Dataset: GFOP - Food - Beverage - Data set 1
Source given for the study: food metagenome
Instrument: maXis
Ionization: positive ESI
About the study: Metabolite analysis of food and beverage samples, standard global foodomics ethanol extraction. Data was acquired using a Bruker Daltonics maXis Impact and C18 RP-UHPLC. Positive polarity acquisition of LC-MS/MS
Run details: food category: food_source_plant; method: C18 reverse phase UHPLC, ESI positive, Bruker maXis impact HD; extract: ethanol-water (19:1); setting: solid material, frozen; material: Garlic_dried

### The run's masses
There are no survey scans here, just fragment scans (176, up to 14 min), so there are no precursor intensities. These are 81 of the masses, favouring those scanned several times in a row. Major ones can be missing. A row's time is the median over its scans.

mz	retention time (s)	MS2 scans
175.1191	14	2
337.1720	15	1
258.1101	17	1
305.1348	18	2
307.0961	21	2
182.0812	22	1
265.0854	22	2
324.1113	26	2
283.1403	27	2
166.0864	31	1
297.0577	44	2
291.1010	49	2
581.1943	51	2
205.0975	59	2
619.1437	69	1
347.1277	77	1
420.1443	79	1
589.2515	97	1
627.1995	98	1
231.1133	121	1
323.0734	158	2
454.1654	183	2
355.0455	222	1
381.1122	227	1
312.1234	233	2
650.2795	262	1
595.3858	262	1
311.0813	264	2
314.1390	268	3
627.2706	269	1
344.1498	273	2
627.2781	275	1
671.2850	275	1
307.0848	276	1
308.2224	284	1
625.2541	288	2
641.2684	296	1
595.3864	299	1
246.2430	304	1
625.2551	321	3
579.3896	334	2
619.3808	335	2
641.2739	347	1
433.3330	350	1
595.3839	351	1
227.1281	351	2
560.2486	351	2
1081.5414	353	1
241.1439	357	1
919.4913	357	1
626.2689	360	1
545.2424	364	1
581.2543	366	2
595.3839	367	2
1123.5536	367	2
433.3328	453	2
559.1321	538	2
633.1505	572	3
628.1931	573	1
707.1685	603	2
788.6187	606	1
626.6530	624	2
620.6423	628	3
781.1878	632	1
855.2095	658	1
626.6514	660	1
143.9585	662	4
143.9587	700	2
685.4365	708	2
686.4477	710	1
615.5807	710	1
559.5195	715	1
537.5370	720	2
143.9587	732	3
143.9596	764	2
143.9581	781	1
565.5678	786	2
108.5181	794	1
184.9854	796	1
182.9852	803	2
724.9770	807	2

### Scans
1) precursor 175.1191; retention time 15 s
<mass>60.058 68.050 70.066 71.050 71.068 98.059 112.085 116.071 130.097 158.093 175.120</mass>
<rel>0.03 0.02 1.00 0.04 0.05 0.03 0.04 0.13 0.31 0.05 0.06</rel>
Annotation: Likely Arginine, NC(N)=NCCCC(N)C(=O)O (C6H14N4O2, [M+H]+).

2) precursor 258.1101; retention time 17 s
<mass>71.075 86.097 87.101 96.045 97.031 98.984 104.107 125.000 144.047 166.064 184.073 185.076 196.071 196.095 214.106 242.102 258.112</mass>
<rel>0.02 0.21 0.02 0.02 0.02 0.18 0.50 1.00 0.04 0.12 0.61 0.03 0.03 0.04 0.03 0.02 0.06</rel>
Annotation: [M+H]+ of Glycero-3-phosphocholine (C8H20NO6P); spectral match. C(O)(CO)COP(=O)([O-])OCC[N+](C)(C)C Ambiguous: LPE O-3:0 (CCCOCC(O)COP(=O)(O)OCCN) fits too.
Assigned peaks: 86.097 C5H12N+ | 98.984 H4O4P+ | 104.107 C5H14NO+ | 125.000 C2H6O4P+ | 184.073 C5H15NO4P+ (C3H6O2 lost) | 258.112 precursor

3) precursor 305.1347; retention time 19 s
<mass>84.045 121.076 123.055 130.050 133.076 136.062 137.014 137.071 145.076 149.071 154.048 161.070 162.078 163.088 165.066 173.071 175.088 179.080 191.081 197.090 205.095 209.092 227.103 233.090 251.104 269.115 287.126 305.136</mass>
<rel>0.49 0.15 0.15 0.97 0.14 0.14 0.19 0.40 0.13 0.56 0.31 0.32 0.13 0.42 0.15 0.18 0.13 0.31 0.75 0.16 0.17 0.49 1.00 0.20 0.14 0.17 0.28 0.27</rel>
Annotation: [M+H]+ of C12H20N2O7; probably Deoxyfructosazine, OCC(O)C(O)Cc1cnc(C(O)C(O)C(O)CO)cn1 or a near isomer. Confidence 0.71.
Assigned peaks: 84.045 C4H6NO+ | 121.076 C7H9N2+ | 123.055 C6H7N2O+ | 130.050 C5H8NO3+ | 133.076 C8H9N2+ | 137.071 C7H9N2O+ | 145.076 C9H9N2+ | 149.071 C8H9N2O+ | 163.088 C9H11N2O+ | 165.066 C8H9N2O2+ | 173.071 C10H9N2O+ | 175.088 C10H11N2O+ | 191.081 C10H11N2O2+ | 209.092 C10H13N2O3+ | 227.103 C10H15N2O4+ (C2H6O3 lost) | 305.136 precursor
Ranked candidates for C12H20N2O7 [M+H]+: Deoxyfructosazine, OCC(O)C(O)Cc1cnc(C(O)C(O)C(O)CO)cn1 (0.27) | OCC(O)C(O)Cc1cncc(C(O)C(O)C(O)CO)n1 (0.06) | CC(O)C(O)C(O)c1cnc(C(O)C(O)C(O)CO)cn1 (0.04) | other (0.63)

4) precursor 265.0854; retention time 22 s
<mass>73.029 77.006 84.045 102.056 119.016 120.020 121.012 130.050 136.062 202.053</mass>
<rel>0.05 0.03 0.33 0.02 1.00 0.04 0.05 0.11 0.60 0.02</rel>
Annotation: Likely Glutamyl-S-methylcysteine, CSCC(NC(=O)CCC(N)C(=O)O)C(=O)O (C9H16N2O5S, [M+H]+). Confidence 0.71. Class: Carboxylic acids and derivatives.
Assigned peaks: 84.045 C4H6NO+ | 119.016 C4H7O2S+ from *C(CSC)C(=O)O | 130.050 C5H8NO3+ from *C(=O)CCC(N)C(=O)O
Ranked candidates for C9H16N2O5S [M+H]+: Glutamyl-S-methylcysteine, CSCC(NC(=O)CCC(N)C(=O)O)C(=O)O (0.71) | other (0.29)

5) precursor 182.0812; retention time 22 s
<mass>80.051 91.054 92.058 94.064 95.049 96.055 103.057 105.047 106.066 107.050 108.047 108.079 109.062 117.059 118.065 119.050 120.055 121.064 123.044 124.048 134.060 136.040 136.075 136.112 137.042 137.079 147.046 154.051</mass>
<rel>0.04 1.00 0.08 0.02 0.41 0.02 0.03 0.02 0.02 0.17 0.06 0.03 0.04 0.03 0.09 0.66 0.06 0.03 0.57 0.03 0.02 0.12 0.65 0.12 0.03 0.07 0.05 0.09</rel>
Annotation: [M+H]+, C9H11NO3, NC(Cc1ccc(O)cc1)C(=O)O, Tyrosine [level 2].
Assigned peaks: 91.054 C7H7+ benzyl/tropylium | 95.049 C6H7O+ from *c1ccc(O)cc1 | 118.065 C8H8N+ (CH2O2 + H2O lost) | 119.050 C8H7O+ (CH5NO2 lost) | 123.044 C7H7O2+ (C2H5NO lost) | 136.075 C8H10NO+ tyrosine immonium

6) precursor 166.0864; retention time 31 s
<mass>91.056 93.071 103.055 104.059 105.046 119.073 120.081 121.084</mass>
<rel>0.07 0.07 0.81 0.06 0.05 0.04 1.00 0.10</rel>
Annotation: Level 2: Phenylalanine | C9H11NO2 | [M+H]+ | NC(Cc1ccccc1)C(=O)O.
Assigned peaks: 103.055 C8H7+ (CH5NO2 lost) | 120.081 C8H10N+ phenylalanine immonium

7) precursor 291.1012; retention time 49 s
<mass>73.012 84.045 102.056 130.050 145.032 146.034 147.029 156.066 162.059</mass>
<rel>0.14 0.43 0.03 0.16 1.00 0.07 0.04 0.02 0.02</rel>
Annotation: [M+H]+ of Glutamyl-S-allylcysteine (C11H18N2O5S); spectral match. C=CCSCC(NC(=O)CCC(N)C(=O)O)C(=O)O.
Assigned peaks: 84.045 C4H6NO+ | 130.050 C5H8NO3+ from *C(=O)CCC(N)C(=O)O | 145.032 C6H9O2S+ from *C(CSCC=C)C(=O)O | 156.066 C7H10NO3+ | 162.059 C6H12NO2S+ from *NC(CSCC=C)C(=O)O

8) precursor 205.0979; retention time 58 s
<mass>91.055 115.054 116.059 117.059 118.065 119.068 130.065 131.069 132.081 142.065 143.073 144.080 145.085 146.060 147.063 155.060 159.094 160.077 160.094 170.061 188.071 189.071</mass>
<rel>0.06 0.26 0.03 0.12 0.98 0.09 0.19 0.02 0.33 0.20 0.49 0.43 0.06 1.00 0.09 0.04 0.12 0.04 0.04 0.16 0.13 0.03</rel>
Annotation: Neutral formula C11H12N2O2 ([M+H]+); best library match Tryptophan, SMILES NC(Cc1c[nH]c2ccccc12)C(=O)O.
Assigned peaks: 91.055 C7H7+ | 115.054 C9H7+ (C2H6N2O2 lost) | 118.065 C8H8N+ from *c1c[nH]c2ccccc12 | 130.065 C9H8N+ indolylmethyl (quinolinium) | 132.081 C9H10N+ from *Cc1c[nH]c2ccccc12 | 142.065 C10H8N+ (CH5NO2 lost) | 143.073 C10H9N+• | 144.080 C10H10N+ (CH3NO2 lost) | 146.060 C9H8NO+ (C2H5NO lost) | 170.061 C11H8NO+ (H2O + NH3 lost) | 188.071 C11H10NO2+ (NH3 lost)

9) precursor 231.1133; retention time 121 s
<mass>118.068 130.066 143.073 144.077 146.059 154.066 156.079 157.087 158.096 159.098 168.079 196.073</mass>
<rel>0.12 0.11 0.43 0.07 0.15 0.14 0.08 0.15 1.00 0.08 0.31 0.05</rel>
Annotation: [M+H]+, C13H14N2O2, CC1NC(C(=O)O)Cc2c1[nH]c1ccccc21, Tetrahydroharman-3-carboxylic acid [level 2].
Assigned peaks: 130.066 C9H8N+ indolylmethyl (quinolinium) | 143.073 C10H9N+• | 154.066 C11H8N+ (C2H7NO2 lost) | 158.096 C11H12N+ (C2H3NO2 lost)

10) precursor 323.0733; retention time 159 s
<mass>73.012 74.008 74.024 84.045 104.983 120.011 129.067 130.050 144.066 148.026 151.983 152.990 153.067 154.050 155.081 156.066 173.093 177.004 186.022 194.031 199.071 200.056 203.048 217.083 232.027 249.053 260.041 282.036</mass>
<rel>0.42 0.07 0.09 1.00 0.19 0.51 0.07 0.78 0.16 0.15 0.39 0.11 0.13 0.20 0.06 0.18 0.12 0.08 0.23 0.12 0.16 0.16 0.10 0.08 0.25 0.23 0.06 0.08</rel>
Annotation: [M+H]+ of C11H18N2O5S2; best candidate, uncertain: gamma-glutamyl-S-allylmercaptocysteine, C=CCSSCC(NC(=O)CCC(N)C(=O)O)C(=O)O. Confidence 0.68.
Assigned peaks: 74.024 C2H4NO2+ | 84.045 C4H6NO+ | 104.983 C3H5S2+ | 120.011 C3H6NO2S+ | 129.067 C5H9N2O2+ | 130.050 C5H8NO3+ | 144.066 C6H10NO3+ | 148.026 C7H4N2O2+• | 151.983 C3H6NO2S2+ | 153.067 C7H9N2O2+ | 154.050 C7H8NO3+ | 155.081 C7H11N2O2+ | 156.066 C7H10NO3+ | 173.093 C7H13N2O3+ | 177.004 C6H9O2S2+ | 186.022 C7H8NO3S+ | 194.031 C6H12NO2S2+ | 199.071 C8H11N2O4+ | 203.048 C7H11N2O3S+ | 232.027 C8H10NO5S+ (C3H9NS lost) | 249.053 C8H13N2O5S+ (C3H6S lost) | 260.041 C10H14NO3S2+ (CH5NO2 lost)
Ranked candidates for C11H18N2O5S2 [M+H]+: gamma-glutamyl-S-allylmercaptocysteine, C=CCSSCC(NC(=O)CCC(N)C(=O)O)C(=O)O (0.68) | other (0.32)

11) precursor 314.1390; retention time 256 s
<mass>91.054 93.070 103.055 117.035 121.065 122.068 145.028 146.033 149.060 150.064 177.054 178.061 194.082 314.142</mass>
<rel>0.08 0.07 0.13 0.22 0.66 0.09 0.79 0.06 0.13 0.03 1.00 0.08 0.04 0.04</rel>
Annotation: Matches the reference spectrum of feruloyltyramine. Formula C18H19NO4, ion [M+H]+, structure COc1cc(C=CC(=O)NCCc2ccc(O)cc2)ccc1O.
Assigned peaks: 91.054 C7H7+ benzyl/tropylium | 93.070 C7H9+ | 103.055 C8H7+ | 121.065 C8H9O+ from *CCc1ccc(O)cc1 | 145.028 C9H5O2+ | 149.060 C9H9O2+ from *C=Cc1ccc(O)c(OC)c1 | 177.054 C10H9O3+ feruloyl acylium | 194.082 C10H12NO3+ from *NC(=O)C=Cc1ccc(O)c(OC)c1 | 314.142 precursor

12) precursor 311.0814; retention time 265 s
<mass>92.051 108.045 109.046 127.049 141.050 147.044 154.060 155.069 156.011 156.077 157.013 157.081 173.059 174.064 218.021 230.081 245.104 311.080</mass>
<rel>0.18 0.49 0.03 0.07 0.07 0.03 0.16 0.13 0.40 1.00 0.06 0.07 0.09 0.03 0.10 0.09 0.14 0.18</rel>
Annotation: Likely Sulfadimethoxine, COc1cc(NS(=O)(=O)c2ccc(N)cc2)nc(OC)n1 (C12H14N4O4S, [M+H]+). Confidence 0.79. Class: Benzene and substituted derivatives.
Assigned peaks: 108.045 C6H6NO+ | 127.049 C5H7N2O2+ | 154.060 C6H8N3O2+ from *Nc1cc(OC)nc(OC)n1 | 155.069 C6H9N3O2+• | 156.011 C6H6NO2S+ from *S(=O)(=O)c1ccc(N)cc1 | 156.077 C6H10N3O2+ from *Nc1cc(OC)nc(OC)n1 | 245.104 C12H13N4O2+ (H2O2S lost) | 311.080 precursor
Ranked candidates for C12H14N4O4S [M+H]+: Sulfadimethoxine, COc1cc(NS(=O)(=O)c2ccc(N)cc2)nc(OC)n1 (0.79) | sulphamoprine, COc1cc(OC)nc(NS(=O)(=O)c2ccc(N)cc2)n1 (0.09) | Sulfadoxine, COc1ncnc(NS(=O)(=O)c2ccc(N)cc2)c1OC (0.05) | other (0.07)

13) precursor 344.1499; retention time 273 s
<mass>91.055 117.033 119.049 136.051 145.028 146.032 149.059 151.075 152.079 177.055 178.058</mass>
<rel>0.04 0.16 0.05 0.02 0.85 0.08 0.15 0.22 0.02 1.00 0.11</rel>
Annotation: [M+H]+, C19H21NO5, COc1cc(C=CC(O)=NCCc2ccc(O)c(OC)c2)ccc1O, n-feruloyl-3-methoxytyramine [level 2].
Assigned peaks: 117.033 C8H5O+ | 119.049 C8H7O+ | 145.028 C9H5O2+ | 149.059 C9H9O2+ | 151.075 C9H11O2+ | 177.055 C10H9O3+

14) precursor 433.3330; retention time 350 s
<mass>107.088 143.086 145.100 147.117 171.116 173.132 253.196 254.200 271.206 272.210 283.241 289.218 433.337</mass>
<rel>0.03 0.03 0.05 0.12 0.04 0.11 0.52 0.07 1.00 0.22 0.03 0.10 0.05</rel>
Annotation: [M+H]+ of C27H44O4; a weak lead is Gitogenin, CC1CCC2(OC1)OC1CC3C4CCC5CC(O)C(O)CC5(C)C4CCC3(C)C1C2C or something close to it. Confidence 0.51.
Assigned peaks: 145.100 C11H13+ | 147.117 C11H15+ | 171.116 C13H15+ | 173.132 C13H17+ | 271.206 C19H27O+
Ranked candidates for C27H44O4 [M+H]+: Gitogenin, CC1CCC2(OC1)OC1CC3C4CCC5CC(O)C(O)CC5(C)C4CCC3(C)C1C2C (0.22) | Rockogenin, CC1CCC2(OC1)OC1CC3C4CCC5CC(O)CCC5(C)C4CC(O)C3(C)C1C2C (0.07) | Chlorogenin, CC1CCC2(OC1)OC1CC3C4CC(O)C5CC(O)CCC5(C)C4CCC3(C)C1C2C (0.05) | 5beta-spirostan-1beta,3alpha-diol, CC1CCC2(OC1)OC1CC3C4CCC5CC(O)CC(O)C5(C)C4CCC3(C)C1C2C (0.04) | other (0.62)

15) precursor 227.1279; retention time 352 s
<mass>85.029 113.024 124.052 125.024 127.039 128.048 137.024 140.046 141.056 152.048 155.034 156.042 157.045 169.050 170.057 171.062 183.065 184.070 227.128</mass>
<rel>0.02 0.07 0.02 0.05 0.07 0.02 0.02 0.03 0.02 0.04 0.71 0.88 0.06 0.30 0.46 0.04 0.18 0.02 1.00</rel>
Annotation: Likely Allixin, CCCCCc1oc(C)c(OC)c(=O)c1O (C12H18O4, [M+H]+). Confidence 0.73.
Assigned peaks: 113.024 C5H5O3+ | 125.024 C6H5O3+ | 127.039 C6H7O3+ | 155.034 C7H7O4+ from *c1oc(C)c(OC)c(=O)c1O | 156.042 C7H8O4+• | 169.050 C8H9O4+ from *Cc1oc(C)c(OC)c(=O)c1O | 170.057 C8H10O4+• | 183.065 C9H11O4+ (C3H8 lost) | 227.128 precursor
Ranked candidates for C12H18O4 [M+H]+: Allixin, CCCCCc1oc(C)c(OC)c(=O)c1O (0.73) | 3-butyl-4,5-dimethoxybenzene-1,2-diol, CCCCc1c(O)c(O)cc(OC)c1OC (0.03) | other (0.24)

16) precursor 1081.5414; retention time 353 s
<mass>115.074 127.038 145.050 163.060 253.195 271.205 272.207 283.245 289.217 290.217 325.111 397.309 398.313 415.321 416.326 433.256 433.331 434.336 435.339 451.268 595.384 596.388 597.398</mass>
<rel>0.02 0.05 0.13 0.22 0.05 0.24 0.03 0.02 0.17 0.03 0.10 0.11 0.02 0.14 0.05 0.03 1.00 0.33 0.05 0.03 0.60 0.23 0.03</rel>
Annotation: [M+H-H2O]+ of C51H86O25; a weak lead is CC(CCC1(O)OC2CC3C4CCC5CC(OC6OC(CO)C(OC7OC(CO)C(O)C(O)C7OC7OC(CO)C(O)C(O)C7O)C(O)C6O)C(O)CC5(C)C4CCC3(C)C2C1C)COC1OC(CO)C(O)C(O)C1O or something close to it. Confidence 0.51.
Assigned peaks: 145.050 C6H9O4+ | 163.060 C6H11O5+ | 253.195 C19H25+ | 271.205 C19H27O+ | 289.217 C19H29O2+ | 397.309 C27H41O2+ | 415.321 C27H43O3+ | 433.331 C27H45O4+ | 595.384 C33H55O9+

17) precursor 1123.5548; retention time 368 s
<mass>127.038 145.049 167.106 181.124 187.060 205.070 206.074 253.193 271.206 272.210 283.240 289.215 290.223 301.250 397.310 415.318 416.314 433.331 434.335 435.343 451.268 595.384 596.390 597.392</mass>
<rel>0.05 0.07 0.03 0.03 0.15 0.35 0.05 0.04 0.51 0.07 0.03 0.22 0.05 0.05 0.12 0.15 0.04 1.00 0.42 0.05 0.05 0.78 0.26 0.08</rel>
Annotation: Ion C53H87O25+, likely [M+H]+ of C53H86O25; structure open. Confidence 0.82.
Assigned peaks: 127.038 C6H7O3+ | 145.049 C6H9O4+ | 187.060 C8H11O5+ | 205.070 C8H13O6+ | 271.206 C19H27O+ | 289.215 C19H29O2+ | 397.310 C27H41O2+ | 433.331 C27H45O4+ | 451.268 C25H39O7+

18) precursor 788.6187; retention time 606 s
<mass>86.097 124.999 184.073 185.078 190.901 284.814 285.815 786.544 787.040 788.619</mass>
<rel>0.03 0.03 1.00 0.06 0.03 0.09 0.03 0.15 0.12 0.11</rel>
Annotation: [M+H]+ of PC 36:1, C44H86NO8P (rule-based lipid annotation). Sum composition; the individual chains are not resolved.
Assigned peaks: 184.073 C5H15NO4P+ | 788.619 precursor

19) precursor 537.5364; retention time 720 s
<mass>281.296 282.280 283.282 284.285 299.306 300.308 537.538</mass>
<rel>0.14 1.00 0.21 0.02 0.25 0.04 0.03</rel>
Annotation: [M+H]+ of C34H68N2O2; a weak lead is N-[2-(hexadecanoylamino)ethyl]hexadecanamide, CCCCCCCCCCCCCCCC(=O)NCCNC(=O)CCCCCCCCCCCCCCC or something close to it. Confidence 0.68.
Assigned peaks: 281.296 C18H37N2+ | 282.280 C18H36NO+ | 299.306 C18H39N2O+ | 537.538 precursor

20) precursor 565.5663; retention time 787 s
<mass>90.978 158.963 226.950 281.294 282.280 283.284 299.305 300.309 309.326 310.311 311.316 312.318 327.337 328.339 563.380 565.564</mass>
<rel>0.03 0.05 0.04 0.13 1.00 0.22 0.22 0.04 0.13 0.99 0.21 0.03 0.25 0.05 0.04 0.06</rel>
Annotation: [M+H]+ of C36H72N2O2; a weak lead is N-[2-(hexadecanoylamino)ethyl]octadecanamide, CCCCCCCCCCCCCCCCCC(=O)NCCNC(=O)CCCCCCCCCCCCCCC or something close to it. Confidence 0.64.
Assigned peaks: 282.280 C18H36NO+ | 299.305 C18H39N2O+ | 309.326 C20H41N2+ | 310.311 C20H40NO+ | 327.337 C20H43N2O+ | 565.564 precursor

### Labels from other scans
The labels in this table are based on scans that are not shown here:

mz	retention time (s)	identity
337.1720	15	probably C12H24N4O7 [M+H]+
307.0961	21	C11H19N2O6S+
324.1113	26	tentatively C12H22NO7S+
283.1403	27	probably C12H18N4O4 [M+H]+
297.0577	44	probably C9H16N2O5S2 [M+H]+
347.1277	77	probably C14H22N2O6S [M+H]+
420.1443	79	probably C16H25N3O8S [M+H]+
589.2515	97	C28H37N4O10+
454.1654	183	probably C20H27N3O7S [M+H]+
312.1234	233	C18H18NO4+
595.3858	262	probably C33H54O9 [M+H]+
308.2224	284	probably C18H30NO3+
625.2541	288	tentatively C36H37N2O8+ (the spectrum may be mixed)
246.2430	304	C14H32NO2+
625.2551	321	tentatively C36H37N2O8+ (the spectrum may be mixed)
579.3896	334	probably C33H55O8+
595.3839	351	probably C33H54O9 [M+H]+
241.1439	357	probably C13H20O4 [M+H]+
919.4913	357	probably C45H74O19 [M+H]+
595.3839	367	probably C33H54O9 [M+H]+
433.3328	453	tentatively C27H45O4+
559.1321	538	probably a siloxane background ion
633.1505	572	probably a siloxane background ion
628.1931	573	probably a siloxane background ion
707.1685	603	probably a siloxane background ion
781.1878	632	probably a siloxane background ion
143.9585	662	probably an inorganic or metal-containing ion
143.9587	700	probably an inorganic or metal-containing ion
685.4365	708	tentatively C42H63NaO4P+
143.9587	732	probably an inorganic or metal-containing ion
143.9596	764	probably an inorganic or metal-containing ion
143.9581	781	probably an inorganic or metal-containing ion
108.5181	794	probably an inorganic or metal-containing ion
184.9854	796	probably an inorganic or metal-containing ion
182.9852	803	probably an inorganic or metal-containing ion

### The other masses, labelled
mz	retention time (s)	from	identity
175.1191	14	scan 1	likely Arginine, C6H14N4O2 [M+H]+
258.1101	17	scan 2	putatively Glycero-3-phosphocholine or an isomer, C8H20NO6P [M+H]+
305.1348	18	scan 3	likely Deoxyfructosazine or an isomer, C12H20N2O7 [M+H]+
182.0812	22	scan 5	putatively Tyrosine, C9H11NO3 [M+H]+
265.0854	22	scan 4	likely Glutamyl-S-methylcysteine, C9H16N2O5S [M+H]+
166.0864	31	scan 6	putatively Phenylalanine, C9H11NO2 [M+H]+
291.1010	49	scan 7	putatively Glutamyl-S-allylcysteine, C11H18N2O5S [M+H]+
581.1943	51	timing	probably [2M+H]+ of the molecule that gives 291.1010 (putatively Glutamyl-S-allylcysteine)
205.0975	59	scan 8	putatively Tryptophan, C11H12N2O2 [M+H]+
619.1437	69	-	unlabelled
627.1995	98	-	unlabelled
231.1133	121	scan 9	putatively Tetrahydroharman-3-carboxylic acid, C13H14N2O2 [M+H]+
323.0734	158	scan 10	tentatively gamma-glutamyl-S-allylmercaptocysteine, C11H18N2O5S2 [M+H]+
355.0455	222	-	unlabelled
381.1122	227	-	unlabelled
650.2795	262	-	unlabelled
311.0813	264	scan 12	likely Sulfadimethoxine, C12H14N4O4S [M+H]+, often an added standard
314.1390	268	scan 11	putatively feruloyltyramine, C18H19NO4 [M+H]+
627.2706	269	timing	probably [2M+H]+ of the molecule that gives 314.1390 (putatively feruloyltyramine)
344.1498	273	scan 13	putatively n-feruloyl-3-methoxytyramine, C19H21NO5 [M+H]+
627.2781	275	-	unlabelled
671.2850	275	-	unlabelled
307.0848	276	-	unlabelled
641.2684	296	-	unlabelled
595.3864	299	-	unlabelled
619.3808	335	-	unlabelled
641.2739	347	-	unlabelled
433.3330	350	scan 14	tentatively Gitogenin or an isomer, C27H44O4 [M+H]+
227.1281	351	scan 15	likely Allixin, C12H18O4 [M+H]+
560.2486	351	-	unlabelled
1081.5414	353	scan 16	tentatively CC(CCC1(O)OC2CC3C4CCC5CC(OC6OC(CO)C(OC7OC(CO)C(O)C(O)C7OC7OC(CO)C(O)C(O)C7O)C(O)C6O)C(O)CC5(C)C4CCC3(C)C2C1C)COC1OC(CO)C(O)C(O)C1O or an isomer, C51H86O25 [M+H-H2O]+
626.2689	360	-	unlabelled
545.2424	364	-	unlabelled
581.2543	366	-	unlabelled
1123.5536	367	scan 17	probably C53H86O25 [M+H]+
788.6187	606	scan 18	PC 36:1, C44H86NO8P [M+H]+
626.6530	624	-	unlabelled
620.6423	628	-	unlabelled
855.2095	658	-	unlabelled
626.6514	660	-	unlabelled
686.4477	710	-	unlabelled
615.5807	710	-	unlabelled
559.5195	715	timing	probably [M+Na]+ of the molecule that gives 537.5370 (tentatively N-[2-(hexadecanoylamino)ethyl]hexadecanamide or an isomer), usually a lab contaminant
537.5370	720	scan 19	tentatively N-[2-(hexadecanoylamino)ethyl]hexadecanamide or an isomer, C34H68N2O2 [M+H]+, usually a lab contaminant
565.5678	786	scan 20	tentatively N-[2-(hexadecanoylamino)ethyl]octadecanamide or an isomer, C36H72N2O2 [M+H]+, usually a lab contaminant
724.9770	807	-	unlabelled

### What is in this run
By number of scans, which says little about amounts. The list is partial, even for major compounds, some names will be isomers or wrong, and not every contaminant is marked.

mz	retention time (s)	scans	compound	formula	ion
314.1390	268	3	putatively feruloyltyramine	C18H19NO4	[M+H]+
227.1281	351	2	likely Allixin	C12H18O4	[M+H]+
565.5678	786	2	tentatively N-[2-(hexadecanoylamino)ethyl]octadecanamide or an isomer, usually a lab contaminant	C36H72N2O2	[M+H]+
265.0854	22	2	likely Glutamyl-S-methylcysteine	C9H16N2O5S	[M+H]+
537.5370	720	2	tentatively N-[2-(hexadecanoylamino)ethyl]hexadecanamide or an isomer, usually a lab contaminant	C34H68N2O2	[M+H]+
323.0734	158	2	tentatively gamma-glutamyl-S-allylmercaptocysteine	C11H18N2O5S2	[M+H]+
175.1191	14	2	likely Arginine	C6H14N4O2	[M+H]+
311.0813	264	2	likely Sulfadimethoxine, often an added standard	C12H14N4O4S	[M+H]+
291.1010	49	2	putatively Glutamyl-S-allylcysteine	C11H18N2O5S	[M+H]+
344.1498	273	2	putatively n-feruloyl-3-methoxytyramine	C19H21NO5	[M+H]+
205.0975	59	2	putatively Tryptophan	C11H12N2O2	[M+H]+
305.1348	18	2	likely Deoxyfructosazine or an isomer	C12H20N2O7	[M+H]+
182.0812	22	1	putatively Tyrosine	C9H11NO3	[M+H]+
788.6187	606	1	PC 36:1	C44H86NO8P	[M+H]+
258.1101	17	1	putatively Glycero-3-phosphocholine or an isomer	C8H20NO6P	[M+H]+
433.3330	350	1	tentatively Gitogenin or an isomer	C27H44O4	[M+H]+
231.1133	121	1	putatively Tetrahydroharman-3-carboxylic acid	C13H14N2O2	[M+H]+
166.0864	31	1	putatively Phenylalanine	C9H11NO2	[M+H]+
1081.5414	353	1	tentatively CC(CCC1(O)OC2CC3C4CCC5CC(OC6OC(CO)C(OC7OC(CO)C(O)C(O)C7OC7OC(CO)C(O)C(O)C7O)C(O)C6O)C(O)CC5(C)C4CCC3(C)C2C1C)COC1OC(CO)C(O)C(O)C1O or an isomer	C51H86O25	[M+H-H2O]+